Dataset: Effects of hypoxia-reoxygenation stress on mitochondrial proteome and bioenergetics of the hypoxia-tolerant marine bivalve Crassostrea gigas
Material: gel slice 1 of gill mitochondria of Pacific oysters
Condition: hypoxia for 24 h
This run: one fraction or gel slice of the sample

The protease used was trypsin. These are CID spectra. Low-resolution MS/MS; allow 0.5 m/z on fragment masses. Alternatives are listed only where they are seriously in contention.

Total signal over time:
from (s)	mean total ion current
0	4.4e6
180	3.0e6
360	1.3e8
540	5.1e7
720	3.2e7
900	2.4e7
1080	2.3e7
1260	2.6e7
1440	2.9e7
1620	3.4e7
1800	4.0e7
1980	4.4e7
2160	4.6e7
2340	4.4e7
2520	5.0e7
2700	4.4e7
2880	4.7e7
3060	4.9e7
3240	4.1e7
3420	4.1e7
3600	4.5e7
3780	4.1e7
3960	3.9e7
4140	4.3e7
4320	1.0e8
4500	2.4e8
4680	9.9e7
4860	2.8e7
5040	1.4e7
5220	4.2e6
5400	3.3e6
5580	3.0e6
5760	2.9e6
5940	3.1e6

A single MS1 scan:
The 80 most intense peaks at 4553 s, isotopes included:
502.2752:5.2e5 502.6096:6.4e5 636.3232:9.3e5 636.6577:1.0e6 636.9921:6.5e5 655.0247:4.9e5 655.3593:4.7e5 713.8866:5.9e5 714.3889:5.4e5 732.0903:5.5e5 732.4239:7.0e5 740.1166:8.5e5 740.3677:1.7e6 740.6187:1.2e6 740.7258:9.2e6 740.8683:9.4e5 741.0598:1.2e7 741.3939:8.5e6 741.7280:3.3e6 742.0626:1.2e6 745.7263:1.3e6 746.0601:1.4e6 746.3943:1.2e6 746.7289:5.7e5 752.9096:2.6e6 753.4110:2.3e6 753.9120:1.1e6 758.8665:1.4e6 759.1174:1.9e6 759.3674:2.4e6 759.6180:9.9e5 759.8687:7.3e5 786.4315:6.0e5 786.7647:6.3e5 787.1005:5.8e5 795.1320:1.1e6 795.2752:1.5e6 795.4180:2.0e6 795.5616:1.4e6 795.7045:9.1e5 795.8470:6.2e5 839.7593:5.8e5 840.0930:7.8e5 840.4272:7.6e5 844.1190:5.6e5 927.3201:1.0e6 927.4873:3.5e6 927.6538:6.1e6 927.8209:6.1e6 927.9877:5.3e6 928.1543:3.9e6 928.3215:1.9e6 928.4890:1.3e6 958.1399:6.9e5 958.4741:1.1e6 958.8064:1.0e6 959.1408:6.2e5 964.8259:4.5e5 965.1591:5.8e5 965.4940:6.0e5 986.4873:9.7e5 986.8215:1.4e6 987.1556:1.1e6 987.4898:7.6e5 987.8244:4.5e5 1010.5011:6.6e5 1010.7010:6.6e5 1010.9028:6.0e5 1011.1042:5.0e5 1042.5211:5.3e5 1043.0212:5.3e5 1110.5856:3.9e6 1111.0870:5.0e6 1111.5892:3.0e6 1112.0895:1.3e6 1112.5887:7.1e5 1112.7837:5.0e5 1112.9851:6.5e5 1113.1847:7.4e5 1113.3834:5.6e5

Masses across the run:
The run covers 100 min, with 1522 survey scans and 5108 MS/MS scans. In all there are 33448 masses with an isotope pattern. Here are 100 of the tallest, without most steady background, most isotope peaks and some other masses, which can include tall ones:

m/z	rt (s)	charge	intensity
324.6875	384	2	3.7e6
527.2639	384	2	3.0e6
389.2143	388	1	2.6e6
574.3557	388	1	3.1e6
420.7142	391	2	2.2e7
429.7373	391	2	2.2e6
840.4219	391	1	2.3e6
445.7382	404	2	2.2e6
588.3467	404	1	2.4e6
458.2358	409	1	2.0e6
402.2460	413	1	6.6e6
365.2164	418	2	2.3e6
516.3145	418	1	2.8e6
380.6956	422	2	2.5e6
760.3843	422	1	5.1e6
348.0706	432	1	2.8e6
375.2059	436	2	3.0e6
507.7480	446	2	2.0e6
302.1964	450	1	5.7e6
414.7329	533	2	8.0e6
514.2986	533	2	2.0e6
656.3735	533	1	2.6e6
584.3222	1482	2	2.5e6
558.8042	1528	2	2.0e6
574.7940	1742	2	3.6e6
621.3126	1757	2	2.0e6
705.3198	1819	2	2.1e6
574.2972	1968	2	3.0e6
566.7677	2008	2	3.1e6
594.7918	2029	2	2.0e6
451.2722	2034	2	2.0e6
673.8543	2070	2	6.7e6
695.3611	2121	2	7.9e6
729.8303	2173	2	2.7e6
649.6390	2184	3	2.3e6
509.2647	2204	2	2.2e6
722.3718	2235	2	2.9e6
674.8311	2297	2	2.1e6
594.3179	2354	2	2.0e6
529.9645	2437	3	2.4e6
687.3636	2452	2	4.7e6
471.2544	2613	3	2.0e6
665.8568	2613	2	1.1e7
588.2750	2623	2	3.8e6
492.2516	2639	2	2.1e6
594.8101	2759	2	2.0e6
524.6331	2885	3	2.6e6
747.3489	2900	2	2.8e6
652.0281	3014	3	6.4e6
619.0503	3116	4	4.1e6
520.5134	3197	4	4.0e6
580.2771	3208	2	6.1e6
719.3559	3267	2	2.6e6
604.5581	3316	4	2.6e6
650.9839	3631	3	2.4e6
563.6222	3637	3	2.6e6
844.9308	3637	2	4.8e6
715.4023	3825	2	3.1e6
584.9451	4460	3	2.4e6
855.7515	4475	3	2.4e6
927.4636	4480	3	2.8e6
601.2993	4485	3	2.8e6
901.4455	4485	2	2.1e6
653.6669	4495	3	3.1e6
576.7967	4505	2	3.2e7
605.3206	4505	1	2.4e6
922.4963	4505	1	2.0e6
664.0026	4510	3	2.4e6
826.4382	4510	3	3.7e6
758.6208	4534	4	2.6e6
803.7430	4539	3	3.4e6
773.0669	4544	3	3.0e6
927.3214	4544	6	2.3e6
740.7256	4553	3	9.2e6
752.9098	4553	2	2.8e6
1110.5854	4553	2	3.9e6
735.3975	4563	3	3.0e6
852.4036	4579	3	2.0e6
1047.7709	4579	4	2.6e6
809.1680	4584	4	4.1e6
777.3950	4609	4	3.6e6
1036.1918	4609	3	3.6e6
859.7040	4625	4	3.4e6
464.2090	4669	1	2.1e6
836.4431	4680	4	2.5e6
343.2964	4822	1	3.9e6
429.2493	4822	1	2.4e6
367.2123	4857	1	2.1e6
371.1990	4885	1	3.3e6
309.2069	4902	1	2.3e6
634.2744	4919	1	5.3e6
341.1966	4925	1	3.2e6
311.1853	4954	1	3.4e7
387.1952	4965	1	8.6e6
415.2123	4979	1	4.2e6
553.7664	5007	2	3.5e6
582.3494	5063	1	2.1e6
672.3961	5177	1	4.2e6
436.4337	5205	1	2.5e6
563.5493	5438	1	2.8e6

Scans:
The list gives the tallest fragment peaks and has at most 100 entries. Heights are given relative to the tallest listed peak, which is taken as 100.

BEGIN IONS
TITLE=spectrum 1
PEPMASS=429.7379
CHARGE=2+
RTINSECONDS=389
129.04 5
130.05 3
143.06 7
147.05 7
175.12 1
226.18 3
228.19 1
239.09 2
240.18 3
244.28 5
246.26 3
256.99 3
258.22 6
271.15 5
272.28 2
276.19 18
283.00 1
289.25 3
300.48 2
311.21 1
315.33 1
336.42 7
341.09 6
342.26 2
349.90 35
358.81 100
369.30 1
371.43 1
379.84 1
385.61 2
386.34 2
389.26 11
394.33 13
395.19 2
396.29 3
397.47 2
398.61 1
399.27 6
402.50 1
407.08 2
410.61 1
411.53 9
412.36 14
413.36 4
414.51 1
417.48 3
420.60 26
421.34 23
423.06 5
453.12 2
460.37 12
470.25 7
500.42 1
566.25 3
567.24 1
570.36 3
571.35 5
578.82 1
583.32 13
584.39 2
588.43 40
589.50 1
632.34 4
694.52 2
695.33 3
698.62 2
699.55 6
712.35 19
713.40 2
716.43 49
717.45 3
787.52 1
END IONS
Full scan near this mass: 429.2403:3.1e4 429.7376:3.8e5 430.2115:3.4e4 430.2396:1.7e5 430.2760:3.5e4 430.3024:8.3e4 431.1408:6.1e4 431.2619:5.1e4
Possible identities:
#1 AAQQAIEK (prob. 99%)
From: Aminopeptidase N (A0A8W8MFB7, Magallana gigas)
Ion assignments: {"y1-H2O": 129.04, "b2": 143.06, "y1": 147.05, "y2-H2O": 258.22, "b3": 271.15, "y2": 276.19, "y6-H2O^2+": 349.90, "y6^2+": 358.81, "y3": 389.26, "y7^2+": 394.33, "b4": 399.27, "precursor-H2O^2+": 420.60, "y4": 460.37, "b5": 470.25, "b6-NH3": 566.25, "b6-NH3 isotope": 567.24, "y5-H2O": 570.36, "y5-NH3": 571.35, "b6": 583.32, "b6 isotope": 584.39, "y5": 588.43, "y5 isotope": 589.50, "b7-NH3": 695.33, "b7": 712.35, "b7 isotope": 713.40, "y6": 716.43, "y6 isotope": 717.45}

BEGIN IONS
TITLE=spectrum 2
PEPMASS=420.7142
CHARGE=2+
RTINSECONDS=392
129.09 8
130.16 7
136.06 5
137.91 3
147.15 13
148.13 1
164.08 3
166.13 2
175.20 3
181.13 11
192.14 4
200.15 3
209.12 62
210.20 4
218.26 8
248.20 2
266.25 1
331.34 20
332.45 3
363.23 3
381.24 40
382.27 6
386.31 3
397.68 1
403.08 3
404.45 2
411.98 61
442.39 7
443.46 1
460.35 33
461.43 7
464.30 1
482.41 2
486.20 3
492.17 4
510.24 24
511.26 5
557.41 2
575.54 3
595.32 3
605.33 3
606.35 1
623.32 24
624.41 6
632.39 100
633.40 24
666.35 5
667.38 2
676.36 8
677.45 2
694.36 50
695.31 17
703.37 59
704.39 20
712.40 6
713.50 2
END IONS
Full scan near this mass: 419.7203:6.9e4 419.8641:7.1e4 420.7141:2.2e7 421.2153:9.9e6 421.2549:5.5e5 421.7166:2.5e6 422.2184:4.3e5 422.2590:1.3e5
Possible identities:
#1 HAGDELAK (prob. 99%)
From: Cytochrome c oxidase subunit 1 (COX1, A0A0G2R554, Magallana gigas)
Ion assignments: {"y1-H2O": 129.09, "y1": 147.15, "a2": 181.13, "y2-H2O": 200.15, "b2": 209.12, "y2": 218.26, "b3-H2O": 248.20, "y3": 331.34, "b4-H2O": 363.23, "b4": 381.24, "b4 isotope": 382.27, "precursor-H2O^2+": 411.98, "y4-H2O": 442.39, "y4-H2O isotope": 443.46, "y4": 460.35, "y4 isotope": 461.43, "b5-H2O": 492.17, "b5": 510.24, "b5 isotope": 511.26, "a6": 595.32, "b6-H2O": 605.33, "b6-H2O isotope": 606.35, "b6": 623.32, "b6 isotope": 624.41, "y6": 632.39, "y6 isotope": 633.40, "a7": 666.35, "b7-H2O": 676.36, "b7-H2O isotope": 677.45, "b7": 694.36, "b7 isotope": 695.31, "y7": 703.37, "y7 isotope": 704.39}

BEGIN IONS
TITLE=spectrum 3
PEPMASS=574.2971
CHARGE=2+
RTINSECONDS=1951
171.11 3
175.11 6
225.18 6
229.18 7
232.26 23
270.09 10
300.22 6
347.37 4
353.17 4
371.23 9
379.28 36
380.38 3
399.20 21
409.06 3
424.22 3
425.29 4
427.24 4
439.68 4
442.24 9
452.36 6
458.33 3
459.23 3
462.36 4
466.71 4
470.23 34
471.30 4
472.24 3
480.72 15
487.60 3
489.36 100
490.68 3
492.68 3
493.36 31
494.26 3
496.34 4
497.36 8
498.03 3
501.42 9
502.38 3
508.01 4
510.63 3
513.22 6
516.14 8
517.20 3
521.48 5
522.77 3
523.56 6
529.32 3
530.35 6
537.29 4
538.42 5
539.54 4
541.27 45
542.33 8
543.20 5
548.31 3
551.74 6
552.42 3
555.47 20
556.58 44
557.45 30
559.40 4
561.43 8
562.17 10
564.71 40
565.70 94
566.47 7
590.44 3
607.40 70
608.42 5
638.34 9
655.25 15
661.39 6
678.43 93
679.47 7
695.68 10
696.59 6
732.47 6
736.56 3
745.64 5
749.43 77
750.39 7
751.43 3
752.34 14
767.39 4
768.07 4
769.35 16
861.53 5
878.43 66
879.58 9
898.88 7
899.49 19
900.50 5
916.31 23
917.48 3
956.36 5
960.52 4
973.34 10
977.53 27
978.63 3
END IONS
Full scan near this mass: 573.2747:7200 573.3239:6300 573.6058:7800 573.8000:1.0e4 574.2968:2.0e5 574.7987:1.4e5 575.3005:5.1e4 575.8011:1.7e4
Possible identities:
#1 AVVEAANNFGR (prob. 99%)
From: NAD(P) transhydrogenase, mitochondrial (CGI_10012611, K1QU53, Magallana gigas)
Ion assignments: {"b2": 171.11, "y1": 175.11, "y2": 232.26, "b3": 270.09, "a4": 371.23, "y3": 379.28, "y3 isotope": 380.38, "b4": 399.20, "a5": 442.24, "b5-H2O": 452.36, "b5": 470.23, "b5 isotope": 471.30, "y9^2+": 489.36, "y4": 493.36, "y4 isotope": 494.26, "b6": 541.27, "b6 isotope": 542.33, "precursor-H2O^2+": 565.70, "y5": 607.40, "y5 isotope": 608.42, "b7-NH3": 638.34, "b7": 655.25, "y6": 678.43, "y6 isotope": 679.47, "y7": 749.43, "y7 isotope": 750.39, "b8-NH3": 752.34, "b8": 769.35, "y8": 878.43, "y8 isotope": 879.58, "b9-NH3": 899.49, "b9-NH3 isotope": 900.50, "b9": 916.31, "b9 isotope": 917.48, "b10-NH3": 956.36, "b10": 973.34, "y9": 977.53, "y9 isotope": 978.63}

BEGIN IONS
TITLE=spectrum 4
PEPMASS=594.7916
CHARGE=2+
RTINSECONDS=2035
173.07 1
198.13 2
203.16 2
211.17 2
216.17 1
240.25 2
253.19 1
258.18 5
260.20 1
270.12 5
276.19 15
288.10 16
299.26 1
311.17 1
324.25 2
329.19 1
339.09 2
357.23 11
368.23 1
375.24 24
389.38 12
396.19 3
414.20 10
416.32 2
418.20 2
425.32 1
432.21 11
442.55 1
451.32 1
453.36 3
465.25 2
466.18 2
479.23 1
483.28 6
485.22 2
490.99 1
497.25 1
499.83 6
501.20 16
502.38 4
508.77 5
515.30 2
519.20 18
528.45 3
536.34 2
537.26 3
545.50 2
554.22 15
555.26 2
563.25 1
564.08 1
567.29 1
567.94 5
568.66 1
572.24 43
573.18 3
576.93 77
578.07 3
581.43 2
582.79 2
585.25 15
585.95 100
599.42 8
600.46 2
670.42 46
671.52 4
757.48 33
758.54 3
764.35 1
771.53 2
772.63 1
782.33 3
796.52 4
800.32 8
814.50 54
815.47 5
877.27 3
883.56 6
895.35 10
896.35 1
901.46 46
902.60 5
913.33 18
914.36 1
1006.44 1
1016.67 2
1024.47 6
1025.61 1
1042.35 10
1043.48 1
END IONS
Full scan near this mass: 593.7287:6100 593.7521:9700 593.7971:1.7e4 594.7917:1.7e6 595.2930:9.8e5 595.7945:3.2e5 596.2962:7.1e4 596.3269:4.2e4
Possible identities:
#1 DGDSGSAPLLEK (prob. 99%)
From: Fibropellin-1 (A0A8W8JHD7, Magallana gigas)
Ion assignments: {"y2-H2O": 258.18, "b3-H2O": 270.12, "y2": 276.19, "b3": 288.10, "b4-H2O": 357.23, "b4": 375.24, "y3": 389.38, "b5-H2O": 414.20, "b5": 432.21, "b6-H2O": 501.20, "y4": 502.38, "y10^2+": 508.77, "b6": 519.20, "y11^2+": 537.26, "b7-H2O": 572.24, "b7-H2O isotope": 573.18, "precursor-H2O^2+": 585.95, "y5": 599.42, "y5 isotope": 600.46, "y6": 670.42, "y6 isotope": 671.52, "y7": 757.48, "y7 isotope": 758.54, "b9-H2O": 782.33, "y8-H2O": 796.52, "b9": 800.32, "y8": 814.50, "y8 isotope": 815.47, "y9-H2O": 883.56, "b10-H2O": 895.35, "b10-H2O isotope": 896.35, "y9": 901.46, "y9 isotope": 902.60, "b10": 913.33, "b10 isotope": 914.36, "y10": 1016.67, "b11-H2O": 1024.47, "b11-H2O isotope": 1025.61, "b11": 1042.35, "b11 isotope": 1043.48}

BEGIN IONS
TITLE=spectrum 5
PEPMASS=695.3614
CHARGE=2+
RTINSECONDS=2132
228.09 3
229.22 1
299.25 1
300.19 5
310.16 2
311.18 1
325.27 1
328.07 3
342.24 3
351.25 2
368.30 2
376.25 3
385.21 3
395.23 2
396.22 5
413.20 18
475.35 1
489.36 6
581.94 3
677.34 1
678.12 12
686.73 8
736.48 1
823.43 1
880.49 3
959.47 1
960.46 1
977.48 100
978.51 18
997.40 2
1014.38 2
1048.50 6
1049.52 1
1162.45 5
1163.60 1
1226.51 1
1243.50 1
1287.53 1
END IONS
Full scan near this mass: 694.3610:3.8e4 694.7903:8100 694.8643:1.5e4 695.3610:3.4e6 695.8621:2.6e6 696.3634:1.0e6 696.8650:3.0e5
Possible identities:
#1 LNNAPGSNFVSAAK (prob. 99%)
From: Phosphate carrier protein, mitochondrial (CGI_10012871, K1QYT5, Magallana gigas)
Ion assignments: {"b2": 228.09, "b3": 342.24, "y4": 376.25, "a4": 385.21, "b4-H2O": 395.23, "b4-NH3": 396.22, "b4": 413.20, "y5": 475.35, "y10^2+": 489.36, "y12^2+": 581.94, "y9": 880.49, "y10": 977.48, "y10 isotope": 978.51, "b10-NH3": 997.40, "y11": 1048.50, "y11 isotope": 1049.52, "y12": 1162.45, "y12 isotope": 1163.60}

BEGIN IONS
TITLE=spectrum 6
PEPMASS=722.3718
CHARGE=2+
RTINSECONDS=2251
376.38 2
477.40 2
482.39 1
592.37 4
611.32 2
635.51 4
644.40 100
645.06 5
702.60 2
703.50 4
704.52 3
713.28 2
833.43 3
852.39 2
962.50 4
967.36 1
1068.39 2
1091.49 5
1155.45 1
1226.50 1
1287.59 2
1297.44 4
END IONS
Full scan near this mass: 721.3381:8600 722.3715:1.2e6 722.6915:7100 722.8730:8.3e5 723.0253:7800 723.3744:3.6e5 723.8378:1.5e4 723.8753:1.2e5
Possible identities:
#1 GVPVEEIQDTSAAK (prob. 99%)
From: Sodium/potassium-transporting ATPase subunit alpha (CGI_10005591, K1R0L4, Magallana gigas)
Ion assignments: {"y4": 376.38, "y6": 592.37, "b6": 611.32, "y12-H2O^2+": 635.51, "y12^2+": 644.40, "y7-NH3": 703.50, "precursor-H2O^2+": 713.28, "y8": 833.43, "b8": 852.39, "y9": 962.50, "b9": 967.36, "b10": 1068.39, "y10": 1091.49, "b11": 1155.45, "b12": 1226.50, "y12": 1287.59, "b13": 1297.44}

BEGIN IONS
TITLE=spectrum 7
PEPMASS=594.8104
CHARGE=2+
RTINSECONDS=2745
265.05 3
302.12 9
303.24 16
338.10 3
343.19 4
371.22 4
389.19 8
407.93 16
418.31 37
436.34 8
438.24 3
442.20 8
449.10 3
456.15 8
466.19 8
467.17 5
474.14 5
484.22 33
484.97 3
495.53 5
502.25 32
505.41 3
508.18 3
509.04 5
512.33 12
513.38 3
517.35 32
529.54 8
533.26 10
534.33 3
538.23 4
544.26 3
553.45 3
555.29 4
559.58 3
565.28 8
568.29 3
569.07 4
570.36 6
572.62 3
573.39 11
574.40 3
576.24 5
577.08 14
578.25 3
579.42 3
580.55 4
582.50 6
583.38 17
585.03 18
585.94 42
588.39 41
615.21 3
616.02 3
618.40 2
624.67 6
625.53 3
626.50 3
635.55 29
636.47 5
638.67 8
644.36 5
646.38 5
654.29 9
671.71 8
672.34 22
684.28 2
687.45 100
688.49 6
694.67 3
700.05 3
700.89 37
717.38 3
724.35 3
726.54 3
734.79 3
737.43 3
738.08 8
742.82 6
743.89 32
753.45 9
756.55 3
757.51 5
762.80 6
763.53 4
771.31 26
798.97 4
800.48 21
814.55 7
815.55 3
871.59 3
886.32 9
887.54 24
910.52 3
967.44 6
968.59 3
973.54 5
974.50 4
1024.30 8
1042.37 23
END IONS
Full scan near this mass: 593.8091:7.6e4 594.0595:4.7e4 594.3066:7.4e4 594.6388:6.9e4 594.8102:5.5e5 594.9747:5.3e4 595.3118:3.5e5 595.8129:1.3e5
Possible identities:
#1 N(+0.98)GESLVAVDGVK (prob. 99%)
From: Sushi, von Willebrand factor type A, EGF and pentraxin domain-containing protein 1 (A0A8W8JQB4, Magallana gigas)
Ion assignments: {"b3": 302.12, "y3": 303.24, "b4-H2O": 371.22, "b4": 389.19, "y4": 418.31, "b5-H2O": 484.22, "b5": 502.25, "y5": 517.35, "y6-H2O": 570.36, "b6-H2O": 583.38, "precursor-H2O^2+": 585.94, "y6": 588.39, "b7-H2O": 654.29, "b7": 672.34, "y7": 687.45, "y7 isotope": 688.49, "b8-H2O": 753.45, "b8": 771.31, "y8": 800.48, "b9": 886.32, "y9": 887.54}

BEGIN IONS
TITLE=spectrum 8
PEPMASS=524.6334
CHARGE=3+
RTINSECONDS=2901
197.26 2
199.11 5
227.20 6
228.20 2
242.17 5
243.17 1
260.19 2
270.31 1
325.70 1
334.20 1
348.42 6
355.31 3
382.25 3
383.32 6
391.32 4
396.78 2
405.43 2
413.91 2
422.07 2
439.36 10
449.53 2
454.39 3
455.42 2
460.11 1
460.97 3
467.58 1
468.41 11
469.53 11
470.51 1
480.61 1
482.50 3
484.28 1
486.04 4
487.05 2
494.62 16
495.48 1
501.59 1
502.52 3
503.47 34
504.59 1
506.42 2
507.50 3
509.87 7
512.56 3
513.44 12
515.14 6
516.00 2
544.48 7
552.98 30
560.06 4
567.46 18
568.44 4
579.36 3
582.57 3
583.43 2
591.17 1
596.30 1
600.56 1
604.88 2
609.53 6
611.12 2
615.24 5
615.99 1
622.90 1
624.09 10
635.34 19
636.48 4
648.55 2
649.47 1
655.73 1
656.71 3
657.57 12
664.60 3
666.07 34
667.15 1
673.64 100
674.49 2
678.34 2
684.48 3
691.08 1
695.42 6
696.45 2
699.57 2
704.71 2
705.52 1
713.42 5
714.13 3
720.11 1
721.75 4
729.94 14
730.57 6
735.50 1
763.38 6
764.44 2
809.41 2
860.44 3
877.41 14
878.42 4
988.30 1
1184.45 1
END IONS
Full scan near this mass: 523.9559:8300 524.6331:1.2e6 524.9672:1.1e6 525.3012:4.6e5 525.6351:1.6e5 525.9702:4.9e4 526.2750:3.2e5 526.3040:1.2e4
Possible identities:
#1 IKLLVQNQDEMLK (prob. 99%)
From: ADP/ATP translocase (CGI_10025401, K1R0Y9, Magallana gigas)
Ion assignments: {"y2": 260.19, "b6^2+": 348.42, "b3": 355.31, "y6^2+": 382.25, "y3": 391.32, "b7^2+": 405.43, "y7^2+": 439.36, "b4": 468.41, "y8-H2O^2+ or y8-NH3^2+": 494.62, "y8^2+": 503.47, "y9^2+": 552.98, "b5": 567.46, "b5 isotope": 568.44, "y10^2+": 609.53, "y5": 635.34, "y5 isotope": 636.48, "y11^2+": 666.07, "b6": 695.42, "b6 isotope": 696.45, "b12^2+": 713.42, "y12^2+": 729.94, "y6": 763.38, "y6 isotope": 764.44, "y7-NH3": 860.44, "y7": 877.41, "y7 isotope": 878.42}

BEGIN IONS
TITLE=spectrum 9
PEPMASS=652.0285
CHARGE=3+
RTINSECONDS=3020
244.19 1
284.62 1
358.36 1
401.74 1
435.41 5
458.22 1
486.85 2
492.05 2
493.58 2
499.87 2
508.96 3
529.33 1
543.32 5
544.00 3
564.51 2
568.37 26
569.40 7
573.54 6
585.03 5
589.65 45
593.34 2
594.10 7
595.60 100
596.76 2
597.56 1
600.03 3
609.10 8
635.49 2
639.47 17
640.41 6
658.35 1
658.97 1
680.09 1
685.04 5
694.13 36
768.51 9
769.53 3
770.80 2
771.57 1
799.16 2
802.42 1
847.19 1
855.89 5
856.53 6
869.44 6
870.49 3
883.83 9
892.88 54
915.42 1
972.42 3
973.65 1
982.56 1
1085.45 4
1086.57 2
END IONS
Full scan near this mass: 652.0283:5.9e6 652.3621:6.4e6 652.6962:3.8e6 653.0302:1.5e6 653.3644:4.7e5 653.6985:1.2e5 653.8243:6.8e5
Possible identities:
#1 VAPEEHPVLLTEAPLNPK (prob. 99%)
From: Actin (O17320, Magallana gigas)
Ion assignments: {"y8^2+": 435.41, "b10^2+": 543.32, "y5": 568.37, "y5 isotope": 569.40, "b11-H2O^2+": 585.03, "b11^2+": 594.10, "y16^3+": 595.60, "y6": 639.47, "y6 isotope": 640.41, "b13-H2O^2+": 685.04, "b13^2+": 694.13, "y7": 768.51, "y7 isotope": 769.53, "b15^2+": 799.16, "b16^2+": 855.89, "y8": 869.44, "y8 isotope": 870.49, "y16-H2O^2+ or y16-NH3^2+": 883.83, "y16^2+": 892.88, "b9": 972.42, "b10": 1085.45, "b10 isotope": 1086.57}

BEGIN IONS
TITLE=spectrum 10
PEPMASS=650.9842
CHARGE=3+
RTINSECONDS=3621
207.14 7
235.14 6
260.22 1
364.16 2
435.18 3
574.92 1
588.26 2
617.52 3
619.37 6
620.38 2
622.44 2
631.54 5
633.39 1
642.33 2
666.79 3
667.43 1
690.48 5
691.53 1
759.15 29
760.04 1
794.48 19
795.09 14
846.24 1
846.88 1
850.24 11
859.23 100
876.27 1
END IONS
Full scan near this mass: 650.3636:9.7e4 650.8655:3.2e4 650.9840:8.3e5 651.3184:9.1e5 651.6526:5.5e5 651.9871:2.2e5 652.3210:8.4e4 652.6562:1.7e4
Possible identities:
#1 SFEAPEDEKDIAPFDLK (prob. 99%)
From: ATP synthase subunit b (A0A8W8J0D1, Magallana gigas)
Ion assignments: {"a2": 207.14, "b2": 235.14, "y2": 260.22, "b3": 364.16, "b4": 435.18, "y5": 619.37, "y5 isotope": 620.38, "b11^2+": 631.54, "b12^2+": 666.79, "y6": 690.48, "y6 isotope": 691.53, "y13^2+": 759.15, "y14^2+": 794.48, "y15-H2O^2+ or y15-NH3^2+": 850.24, "y15^2+": 859.23}

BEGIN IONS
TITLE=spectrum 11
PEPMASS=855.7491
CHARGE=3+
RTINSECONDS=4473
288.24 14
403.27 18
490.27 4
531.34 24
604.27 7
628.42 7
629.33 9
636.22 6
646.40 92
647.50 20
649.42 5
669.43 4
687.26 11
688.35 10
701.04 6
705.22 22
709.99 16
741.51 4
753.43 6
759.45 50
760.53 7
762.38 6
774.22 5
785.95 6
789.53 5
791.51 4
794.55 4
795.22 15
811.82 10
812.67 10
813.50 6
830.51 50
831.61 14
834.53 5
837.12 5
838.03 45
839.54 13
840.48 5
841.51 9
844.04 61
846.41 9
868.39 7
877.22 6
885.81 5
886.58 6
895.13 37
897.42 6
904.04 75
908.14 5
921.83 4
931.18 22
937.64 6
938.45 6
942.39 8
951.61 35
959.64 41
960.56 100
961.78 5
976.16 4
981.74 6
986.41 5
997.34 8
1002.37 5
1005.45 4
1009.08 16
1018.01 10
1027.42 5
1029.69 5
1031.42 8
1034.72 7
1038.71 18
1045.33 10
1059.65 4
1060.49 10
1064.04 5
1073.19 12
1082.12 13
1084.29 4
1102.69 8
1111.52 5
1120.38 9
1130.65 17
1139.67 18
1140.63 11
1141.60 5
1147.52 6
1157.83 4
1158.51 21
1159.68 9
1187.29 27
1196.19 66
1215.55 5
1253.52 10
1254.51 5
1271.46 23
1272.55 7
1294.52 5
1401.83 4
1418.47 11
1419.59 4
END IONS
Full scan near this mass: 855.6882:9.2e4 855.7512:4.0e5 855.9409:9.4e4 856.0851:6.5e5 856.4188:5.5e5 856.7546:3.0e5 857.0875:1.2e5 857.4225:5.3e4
Possible identities:
#1 SATTENTPDGAIIFSTEAIDQDLR (prob. 99%)
From: Protocadherin Fat 4 (CGI_10011029, K1QB61, Magallana gigas)
Ion assignments: {"y2": 288.24, "y3": 403.27, "b5": 490.27, "y4": 531.34, "b6": 604.27, "y5-NH3": 629.33, "y5": 646.40, "y5 isotope": 647.50, "b7-H2O": 687.26, "b7": 705.22, "b14^2+": 709.99, "y6-H2O": 741.51, "b15^2+": 753.43, "y6": 759.45, "y6 isotope": 760.53, "y7": 830.51, "y7 isotope": 831.61, "b18-H2O^2+": 895.13, "b18^2+": 904.04, "y17^2+": 931.18, "b19-H2O^2+": 951.61, "y8": 959.64, "b19^2+": 960.56, "y18^2+": 981.74, "b20-H2O^2+": 1009.08, "b20^2+": 1018.01, "y19^2+": 1038.71, "y9": 1060.49, "b21-H2O^2+": 1073.19, "b21^2+": 1082.12, "b22-H2O^2+ or y10-NH3": 1130.65, "b22^2+": 1139.67, "y10": 1147.52, "b12": 1158.51, "b12 isotope": 1159.68, "b23-H2O^2+": 1187.29, "b23^2+": 1196.19}

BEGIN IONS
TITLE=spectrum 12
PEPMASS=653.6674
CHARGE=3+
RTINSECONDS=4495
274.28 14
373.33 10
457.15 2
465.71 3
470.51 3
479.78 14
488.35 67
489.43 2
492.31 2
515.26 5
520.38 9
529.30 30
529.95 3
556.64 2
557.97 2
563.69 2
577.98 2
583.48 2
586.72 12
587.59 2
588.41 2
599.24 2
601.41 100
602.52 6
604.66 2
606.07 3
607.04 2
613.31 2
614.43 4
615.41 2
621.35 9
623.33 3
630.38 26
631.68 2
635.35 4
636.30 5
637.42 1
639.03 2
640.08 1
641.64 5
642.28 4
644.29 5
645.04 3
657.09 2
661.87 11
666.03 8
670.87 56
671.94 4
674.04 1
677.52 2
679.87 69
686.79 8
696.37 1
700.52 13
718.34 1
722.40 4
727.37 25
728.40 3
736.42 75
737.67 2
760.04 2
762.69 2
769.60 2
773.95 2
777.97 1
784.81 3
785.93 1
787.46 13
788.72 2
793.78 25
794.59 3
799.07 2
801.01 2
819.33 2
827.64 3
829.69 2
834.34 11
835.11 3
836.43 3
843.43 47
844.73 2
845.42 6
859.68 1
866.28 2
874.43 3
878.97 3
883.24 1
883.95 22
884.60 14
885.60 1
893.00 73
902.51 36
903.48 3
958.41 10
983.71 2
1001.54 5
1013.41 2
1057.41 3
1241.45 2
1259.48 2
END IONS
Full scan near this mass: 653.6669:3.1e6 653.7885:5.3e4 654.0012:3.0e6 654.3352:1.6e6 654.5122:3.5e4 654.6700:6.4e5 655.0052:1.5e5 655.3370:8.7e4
Possible identities:
#1 GHYTEGAELVDSVLDVVR (prob. 99%)
From: a variant or close relative of Tubulin beta chain (Q5NT88, Magallana gigas)
Ion assignments: {"y2": 274.28, "y3": 373.33, "b9^2+": 479.78, "y4": 488.35, "y4 isotope": 489.43, "b10-H2O^2+": 520.38, "b10^2+": 529.30, "b11^2+": 586.72, "y5": 601.41, "y5 isotope": 602.52, "b12-H2O^2+": 621.35, "b12^2+": 630.38, "b13-H2O^2+": 670.87, "b13^2+": 679.87, "y6": 700.52, "b14-H2O^2+": 727.37, "b14^2+": 736.42, "y7": 787.46, "b15^2+": 793.78, "b16-H2O^2+": 834.34, "b16^2+": 843.43, "b8": 845.42, "b17-H2O^2+": 883.95, "b17^2+": 893.00, "y8": 902.51, "y8 isotope": 903.48, "b9": 958.41, "y9": 1001.54}

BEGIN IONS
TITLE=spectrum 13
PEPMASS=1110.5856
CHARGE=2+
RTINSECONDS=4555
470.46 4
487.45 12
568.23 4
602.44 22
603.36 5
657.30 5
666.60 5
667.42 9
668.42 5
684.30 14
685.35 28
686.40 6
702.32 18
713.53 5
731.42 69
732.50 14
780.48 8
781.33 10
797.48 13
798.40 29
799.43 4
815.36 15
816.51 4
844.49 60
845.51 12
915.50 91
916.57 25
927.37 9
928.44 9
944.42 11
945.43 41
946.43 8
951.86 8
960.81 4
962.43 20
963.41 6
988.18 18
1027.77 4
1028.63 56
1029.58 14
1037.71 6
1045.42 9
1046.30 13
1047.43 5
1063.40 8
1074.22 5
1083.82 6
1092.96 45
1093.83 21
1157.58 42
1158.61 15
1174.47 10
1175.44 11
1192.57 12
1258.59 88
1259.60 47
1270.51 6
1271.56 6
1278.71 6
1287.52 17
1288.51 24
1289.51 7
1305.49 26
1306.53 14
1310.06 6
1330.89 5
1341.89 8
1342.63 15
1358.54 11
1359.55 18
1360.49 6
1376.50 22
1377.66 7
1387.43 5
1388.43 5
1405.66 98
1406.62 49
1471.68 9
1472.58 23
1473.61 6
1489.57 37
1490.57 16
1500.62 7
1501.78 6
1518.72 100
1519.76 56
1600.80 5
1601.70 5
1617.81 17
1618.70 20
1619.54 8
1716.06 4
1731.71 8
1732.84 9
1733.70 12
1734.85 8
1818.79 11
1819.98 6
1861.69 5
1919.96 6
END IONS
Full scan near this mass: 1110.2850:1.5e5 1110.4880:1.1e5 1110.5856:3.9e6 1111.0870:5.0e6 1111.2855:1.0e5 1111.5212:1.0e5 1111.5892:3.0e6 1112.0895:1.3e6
Possible identities:
#1 WNTSNVLFTEIAIEDQLVK (prob. 99%)
From: Voltage-dependent anion-selective channel protein 2 (CGI_10008722, K1QXY2, Magallana gigas)
Ion assignments: {"y4": 487.45, "y5": 602.44, "b6-H2O": 684.30, "b6-NH3": 685.35, "b6-NH3 isotope": 686.40, "b6": 702.32, "y6": 731.42, "y6 isotope": 732.50, "b7-H2O": 797.48, "b7-NH3": 798.40, "b7-NH3 isotope": 799.43, "b7": 815.36, "b7 isotope": 816.51, "y7": 844.49, "y7 isotope": 845.51, "y8": 915.50, "y8 isotope": 916.57, "b8-H2O": 944.42, "b8-NH3": 945.43, "b8-NH3 isotope": 946.43, "b8": 962.43, "b8 isotope": 963.41, "y9": 1028.63, "y9 isotope": 1029.58, "b9-H2O": 1045.42, "b9-NH3": 1046.30, "b9-NH3 isotope": 1047.43, "b9": 1063.40, "y10": 1157.58, "y10 isotope": 1158.61, "b10-H2O": 1174.47, "b10-NH3": 1175.44, "b10": 1192.57, "y11": 1258.59, "y11 isotope": 1259.60, "b11-H2O": 1287.52, "b11-NH3": 1288.51, "b11-NH3 isotope": 1289.51, "b11": 1305.49, "b11 isotope": 1306.53, "b12-H2O": 1358.54, "b12-NH3": 1359.55, "b12-NH3 isotope": 1360.49, "b12": 1376.50, "b12 isotope": 1377.66, "y12": 1405.66, "y12 isotope": 1406.62, "b13-H2O": 1471.68, "b13-NH3": 1472.58, "b13-NH3 isotope": 1473.61, "b13": 1489.57, "b13 isotope": 1490.57, "y13-H2O": 1500.62, "y13": 1518.72, "y13 isotope": 1519.76, "b14-NH3": 1601.70, "y14": 1617.81, "b14": 1618.70, "b14 isotope": 1619.54, "y15": 1731.71, "y15 isotope": 1732.84, "b15": 1733.70, "b15 isotope": 1734.85, "y16": 1818.79, "y16 isotope": 1819.98, "b16": 1861.69, "y17": 1919.96}

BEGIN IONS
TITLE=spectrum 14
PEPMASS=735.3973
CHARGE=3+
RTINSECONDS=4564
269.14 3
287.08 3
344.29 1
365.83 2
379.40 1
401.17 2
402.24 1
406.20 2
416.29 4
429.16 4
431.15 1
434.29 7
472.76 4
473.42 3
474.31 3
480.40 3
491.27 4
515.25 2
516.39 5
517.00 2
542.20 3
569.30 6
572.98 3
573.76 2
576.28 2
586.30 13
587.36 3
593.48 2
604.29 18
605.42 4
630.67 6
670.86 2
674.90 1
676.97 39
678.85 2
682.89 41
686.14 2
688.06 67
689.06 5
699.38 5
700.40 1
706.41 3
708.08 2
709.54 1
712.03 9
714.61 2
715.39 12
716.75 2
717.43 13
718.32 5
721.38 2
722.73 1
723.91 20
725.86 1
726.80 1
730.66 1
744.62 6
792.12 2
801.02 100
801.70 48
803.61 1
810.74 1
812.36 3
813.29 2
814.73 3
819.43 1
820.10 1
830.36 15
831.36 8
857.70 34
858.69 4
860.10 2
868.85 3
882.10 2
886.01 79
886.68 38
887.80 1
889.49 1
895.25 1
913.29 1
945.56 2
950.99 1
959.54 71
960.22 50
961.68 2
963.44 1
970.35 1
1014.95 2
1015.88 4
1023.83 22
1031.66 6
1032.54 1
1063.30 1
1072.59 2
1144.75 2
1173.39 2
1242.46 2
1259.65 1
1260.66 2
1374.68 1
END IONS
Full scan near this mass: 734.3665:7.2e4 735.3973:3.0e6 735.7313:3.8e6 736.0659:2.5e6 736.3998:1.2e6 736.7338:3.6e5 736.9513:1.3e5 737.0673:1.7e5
Possible identities:
#1 ASQFGIILDDISLTHLTFGR (prob. 99%)
From: Prohibitin (A0A8W8L3N4, Magallana gigas)
Ion assignments: {"b3-H2O": 269.14, "b3": 287.08, "b4": 434.29, "y8^2+": 472.76, "y4": 480.40, "b5": 491.27, "y9^2+": 516.39, "y10^2+": 572.98, "b6-H2O": 586.30, "b6-H2O isotope": 587.36, "y5": 593.48, "b6": 604.29, "b6 isotope": 605.42, "y18^3+": 682.89, "y12^2+": 688.06, "b7-H2O": 699.38, "b7-H2O isotope": 700.40, "y19^3+": 712.03, "b7": 717.43, "b7 isotope": 718.32, "y13^2+": 744.62, "y14^2+": 801.02, "b8": 830.36, "y15^2+": 857.70, "y16^2+": 886.01, "b9": 945.56, "y17^2+": 959.54, "y18^2+": 1023.83, "y9": 1031.66, "y9 isotope": 1032.54, "b12": 1260.66}

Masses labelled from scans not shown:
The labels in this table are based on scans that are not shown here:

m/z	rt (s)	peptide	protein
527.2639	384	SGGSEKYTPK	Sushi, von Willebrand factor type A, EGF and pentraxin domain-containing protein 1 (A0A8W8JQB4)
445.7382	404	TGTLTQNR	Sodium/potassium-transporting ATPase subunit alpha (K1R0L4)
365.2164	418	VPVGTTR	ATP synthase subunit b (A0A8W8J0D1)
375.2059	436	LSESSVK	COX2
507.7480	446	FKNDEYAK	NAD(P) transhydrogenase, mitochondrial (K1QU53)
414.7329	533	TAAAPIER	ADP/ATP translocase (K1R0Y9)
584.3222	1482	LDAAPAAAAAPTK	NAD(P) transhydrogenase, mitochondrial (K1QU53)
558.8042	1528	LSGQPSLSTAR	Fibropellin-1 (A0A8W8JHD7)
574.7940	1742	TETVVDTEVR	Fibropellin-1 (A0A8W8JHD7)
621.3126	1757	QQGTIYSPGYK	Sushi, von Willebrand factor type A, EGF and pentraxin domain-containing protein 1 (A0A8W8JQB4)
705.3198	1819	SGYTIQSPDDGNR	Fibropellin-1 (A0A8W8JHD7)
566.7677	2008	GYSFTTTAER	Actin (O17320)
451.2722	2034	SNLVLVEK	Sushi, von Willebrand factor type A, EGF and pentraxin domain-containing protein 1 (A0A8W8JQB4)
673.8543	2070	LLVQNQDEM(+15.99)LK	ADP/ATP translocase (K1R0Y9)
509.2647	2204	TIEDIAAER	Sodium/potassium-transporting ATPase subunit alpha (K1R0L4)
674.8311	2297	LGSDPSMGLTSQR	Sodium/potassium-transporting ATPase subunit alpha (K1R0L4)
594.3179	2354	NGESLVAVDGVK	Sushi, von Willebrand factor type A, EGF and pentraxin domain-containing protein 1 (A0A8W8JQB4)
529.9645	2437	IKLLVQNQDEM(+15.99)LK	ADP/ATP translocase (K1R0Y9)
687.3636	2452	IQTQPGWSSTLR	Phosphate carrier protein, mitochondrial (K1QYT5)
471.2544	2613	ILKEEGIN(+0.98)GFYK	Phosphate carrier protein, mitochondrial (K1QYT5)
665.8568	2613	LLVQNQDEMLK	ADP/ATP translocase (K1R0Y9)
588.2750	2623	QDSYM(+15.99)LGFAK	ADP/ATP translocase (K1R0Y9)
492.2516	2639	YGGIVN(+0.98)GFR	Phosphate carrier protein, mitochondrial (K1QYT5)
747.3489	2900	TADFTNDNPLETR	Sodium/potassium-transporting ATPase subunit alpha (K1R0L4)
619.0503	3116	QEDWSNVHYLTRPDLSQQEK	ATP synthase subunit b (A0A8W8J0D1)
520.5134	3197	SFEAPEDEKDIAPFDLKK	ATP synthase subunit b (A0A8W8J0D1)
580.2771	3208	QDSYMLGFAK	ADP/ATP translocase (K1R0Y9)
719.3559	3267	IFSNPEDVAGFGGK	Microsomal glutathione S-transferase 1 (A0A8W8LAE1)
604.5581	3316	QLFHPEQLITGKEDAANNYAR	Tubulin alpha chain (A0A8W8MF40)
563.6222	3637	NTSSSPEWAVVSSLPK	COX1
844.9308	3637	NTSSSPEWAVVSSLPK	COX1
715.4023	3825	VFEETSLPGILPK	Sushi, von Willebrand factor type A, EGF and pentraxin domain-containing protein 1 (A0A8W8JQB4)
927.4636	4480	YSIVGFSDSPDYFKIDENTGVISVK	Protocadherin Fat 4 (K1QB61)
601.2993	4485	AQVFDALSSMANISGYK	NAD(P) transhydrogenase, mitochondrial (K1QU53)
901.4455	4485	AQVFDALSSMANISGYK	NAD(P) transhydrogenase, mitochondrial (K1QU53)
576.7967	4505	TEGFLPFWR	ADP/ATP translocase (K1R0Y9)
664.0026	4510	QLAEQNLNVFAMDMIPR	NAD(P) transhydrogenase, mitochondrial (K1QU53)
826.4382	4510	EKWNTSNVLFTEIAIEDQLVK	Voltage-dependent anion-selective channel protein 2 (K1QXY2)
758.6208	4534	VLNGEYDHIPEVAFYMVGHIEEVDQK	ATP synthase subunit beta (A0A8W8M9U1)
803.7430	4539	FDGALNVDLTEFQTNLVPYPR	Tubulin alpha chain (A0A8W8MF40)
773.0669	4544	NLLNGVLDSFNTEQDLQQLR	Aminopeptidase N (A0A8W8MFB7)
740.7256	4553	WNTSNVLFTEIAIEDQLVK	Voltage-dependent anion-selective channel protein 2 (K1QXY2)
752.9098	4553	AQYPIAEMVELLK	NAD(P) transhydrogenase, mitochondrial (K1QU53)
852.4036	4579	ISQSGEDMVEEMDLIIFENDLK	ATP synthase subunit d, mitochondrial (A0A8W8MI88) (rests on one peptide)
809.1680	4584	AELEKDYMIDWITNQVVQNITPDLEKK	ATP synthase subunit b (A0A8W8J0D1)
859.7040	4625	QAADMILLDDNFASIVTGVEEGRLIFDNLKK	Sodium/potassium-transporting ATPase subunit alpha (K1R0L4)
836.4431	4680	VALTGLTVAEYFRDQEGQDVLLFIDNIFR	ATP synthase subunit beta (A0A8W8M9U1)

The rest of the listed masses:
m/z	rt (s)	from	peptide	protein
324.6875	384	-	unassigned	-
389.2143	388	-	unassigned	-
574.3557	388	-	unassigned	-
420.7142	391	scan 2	HAGDELAK	COX1
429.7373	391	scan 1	AAQQAIEK	Aminopeptidase N (A0A8W8MFB7)
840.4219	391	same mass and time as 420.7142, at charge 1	HAGDELAK	COX1
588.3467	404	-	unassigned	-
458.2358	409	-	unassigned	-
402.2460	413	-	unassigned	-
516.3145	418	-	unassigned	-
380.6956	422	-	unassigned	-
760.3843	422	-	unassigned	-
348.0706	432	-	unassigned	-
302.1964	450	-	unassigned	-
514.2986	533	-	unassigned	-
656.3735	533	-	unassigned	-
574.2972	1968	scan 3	AVVEAANNFGR	NAD(P) transhydrogenase, mitochondrial (K1QU53)
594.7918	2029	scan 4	DGDSGSAPLLEK	Fibropellin-1 (A0A8W8JHD7)
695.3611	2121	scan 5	LNNAPGSNFVSAAK	Phosphate carrier protein, mitochondrial (K1QYT5)
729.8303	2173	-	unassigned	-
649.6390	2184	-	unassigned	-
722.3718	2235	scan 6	GVPVEEIQDTSAAK	Sodium/potassium-transporting ATPase subunit alpha (K1R0L4)
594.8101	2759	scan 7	N(+0.98)GESLVAVDGVK	Sushi, von Willebrand factor type A, EGF and pentraxin domain-containing protein 1 (A0A8W8JQB4)
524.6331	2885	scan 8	IKLLVQNQDEMLK	ADP/ATP translocase (K1R0Y9)
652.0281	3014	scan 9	VAPEEHPVLLTEAPLNPK	Actin (O17320)
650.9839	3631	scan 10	SFEAPEDEKDIAPFDLK	ATP synthase subunit b (A0A8W8J0D1)
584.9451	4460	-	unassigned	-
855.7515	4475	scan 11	SATTENTPDGAIIFSTEAIDQDLR	Protocadherin Fat 4 (K1QB61)
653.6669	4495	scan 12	GHYTEGAELVDSVLDVVR	a variant or close relative of Tubulin beta chain (Q5NT88)
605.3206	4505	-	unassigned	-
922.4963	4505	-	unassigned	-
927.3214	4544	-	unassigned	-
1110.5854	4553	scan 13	WNTSNVLFTEIAIEDQLVK	Voltage-dependent anion-selective channel protein 2 (K1QXY2)
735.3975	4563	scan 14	ASQFGIILDDISLTHLTFGR	Prohibitin (A0A8W8L3N4)
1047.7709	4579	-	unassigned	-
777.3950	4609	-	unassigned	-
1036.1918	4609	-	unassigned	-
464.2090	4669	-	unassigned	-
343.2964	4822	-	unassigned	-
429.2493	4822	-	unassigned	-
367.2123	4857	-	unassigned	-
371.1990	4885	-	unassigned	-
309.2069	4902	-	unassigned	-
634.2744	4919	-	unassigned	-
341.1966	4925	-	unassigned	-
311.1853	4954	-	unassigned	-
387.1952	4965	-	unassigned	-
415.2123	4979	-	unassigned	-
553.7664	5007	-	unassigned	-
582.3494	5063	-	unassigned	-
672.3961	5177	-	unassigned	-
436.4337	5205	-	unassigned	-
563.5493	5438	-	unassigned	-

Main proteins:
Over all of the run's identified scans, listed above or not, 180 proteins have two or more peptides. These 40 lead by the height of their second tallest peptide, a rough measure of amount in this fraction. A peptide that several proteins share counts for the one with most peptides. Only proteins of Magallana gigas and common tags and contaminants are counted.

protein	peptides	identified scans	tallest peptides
ADP/ATP translocase (CGI_10025401, K1R0Y9, Magallana gigas)	20	88	3.2e7 1.1e7 8.0e6
Cytochrome c oxidase subunit 1 (COX1, A0A0G2R554, Magallana gigas)	4	8	2.2e7 4.8e6 2.4e6
Phosphate carrier protein, mitochondrial (CGI_10012871, K1QYT5, Magallana gigas)	13	37	7.9e6 4.7e6 2.1e6
ATP synthase subunit b (A0A8W8J0D1, Magallana gigas)	26	58	4.1e6 4.1e6 4.0e6
Voltage-dependent anion-selective channel protein 2 (CGI_10008722, K1QXY2, Magallana gigas)	17	40	9.2e6 3.7e6 1.1e6
Actin (O17320, Magallana gigas)	28	71	6.4e6 3.1e6 2.4e6
Sushi, von Willebrand factor type A, EGF and pentraxin domain-containing protein 1 (A0A8W8JQB4, Magallana gigas)	40	80	3.1e6 3.0e6 2.0e6
Sodium/potassium-transporting ATPase subunit alpha (CGI_10005591, K1R0L4, Magallana gigas)	46	89	3.4e6 2.9e6 2.8e6
Keratin, type I cytoskeletal 10 (KRT10, P13645, Homo sapiens), a common contaminant	21	38	4.9e6 2.9e6 2.5e6
NAD(P) transhydrogenase, mitochondrial (CGI_10012611, K1QU53, Magallana gigas)	36	107	3.0e6 2.8e6 2.8e6
Tubulin alpha chain (A0A8W8MF40, Magallana gigas)	19	41	3.4e6 2.6e6 2.2e6
ATP synthase subunit beta (A0A8W8M9U1, Magallana gigas)	13	27	2.9e6 2.5e6 7.2e5
Protocadherin Fat 4 (CGI_10011029, K1QB61, Magallana gigas)	93	132	2.8e6 2.4e6 1.6e6
Keratin, type II cytoskeletal 1 (KRT1, P04264, Homo sapiens), a common contaminant	20	26	2.8e6 2.4e6 2.1e6
Aminopeptidase N (A0A8W8MFB7, Magallana gigas)	120	194	3.0e6 2.2e6 1.8e6
Fibropellin-1 (A0A8W8JHD7, Magallana gigas)	46	85	3.6e6 2.1e6 2.0e6
Tubulin beta chain (Q5NT88, Magallana gigas)	18	45	3.1e6 1.9e6 1.1e6
Dynein beta chain, ciliary (CGI_10005381, K1PAG1, Magallana gigas)	59	67	1.8e6 1.5e6 1.2e6
ATP synthase subunit alpha (CGI_10024501, K1R6Z7, Magallana gigas)	21	25	1.4e6 1.4e6 1.2e6
Uncharacterized protein (A0A8W8IAP3, Magallana gigas)	7	14	1.7e6 1.4e6 6.9e5
Microsomal glutathione S-transferase 1 (A0A8W8LAE1, Magallana gigas)	7	13	2.6e6 1.4e6 7.5e5
Calcium-transporting ATPase (A0A8W8LZZ6, Magallana gigas)	28	42	1.6e6 1.2e6 8.0e5
Cadherin domain-containing protein (A0A8W8I323, Magallana gigas)	25	38	1.5e6 1.2e6 9.3e5
aldehyde dehydrogenase (NAD(+)) (CGI_10012671, K1QNT7, Magallana gigas)	14	25	1.8e6 1.2e6 9.2e5
Cytochrome c oxidase subunit 2 (COX2, A0A0G2R561, Magallana gigas)	2	2	3.0e6 1.1e6
Collagen alpha-3(VI) chain (A0A8W8KTL2, Magallana gigas)	17	21	2.2e6 9.0e5 8.7e5
NAD(P)H oxidase (H2O2-forming) (A0A8W8MSM9, Magallana gigas)	24	27	1.0e6 8.8e5 5.6e5
Ubiquitin-ribosomal protein eS31 fusion protein (J7FBH7, Magallana gigas)	5	12	1.0e6 7.1e5 5.2e5
Tyrosine-protein kinase ephrin type A/B receptor-like domain-containing protein (CGI_10011252, K1R7Y6, Magallana gigas)	2	2	1.1e6 7.1e5
Dynein heavy chain 5, axonemal (CGI_10010994, K1QHI6, Magallana gigas)	47	51	1.6e6 6.6e5 4.5e5
Filamin-C (CGI_10003521, K1PW06, Magallana gigas)	55	64	1.0e6 6.4e5 6.2e5
Mechanosensory protein 2 (CGI_10014243, K1Q525, Magallana gigas)	9	10	6.9e5 6.4e5 4.4e5
Cadherin domain-containing protein (A0A8W8I4S0, Magallana gigas)	2	5	9.5e5 6.4e5
Calcium-transporting ATPase (A0A8W8KGA5, Magallana gigas)	9	12	6.8e5 6.3e5 2.2e5
Keratin, type II cytoskeletal 2 epidermal (KRT2, P35908, Homo sapiens), a common contaminant	10	11	1.8e6 6.3e5 5.5e5
Dolichyl-diphosphooligosaccharide--protein glycosyltransferase subunit STT3A (A0A8W8NHW1, Magallana gigas)	7	11	1.2e6 6.3e5 5.1e5
SCO-spondin (CGI_10022621, K1RAN3, Magallana gigas)	14	18	6.8e5 5.9e5 4.0e5
Trifunctional enzyme subunit alpha, mitochondrial (CGI_10023439, K1QSX8, Magallana gigas)	14	15	1.5e6 5.4e5 4.1e5
Dynein axonemal heavy chain 12 (A0A8W8L293, Magallana gigas)	28	28	8.6e5 5.3e5 5.1e5
Transglutaminase-like domain-containing protein (A0A8W8ILL9, Magallana gigas)	9	9	5.9e5 5.3e5 4.6e5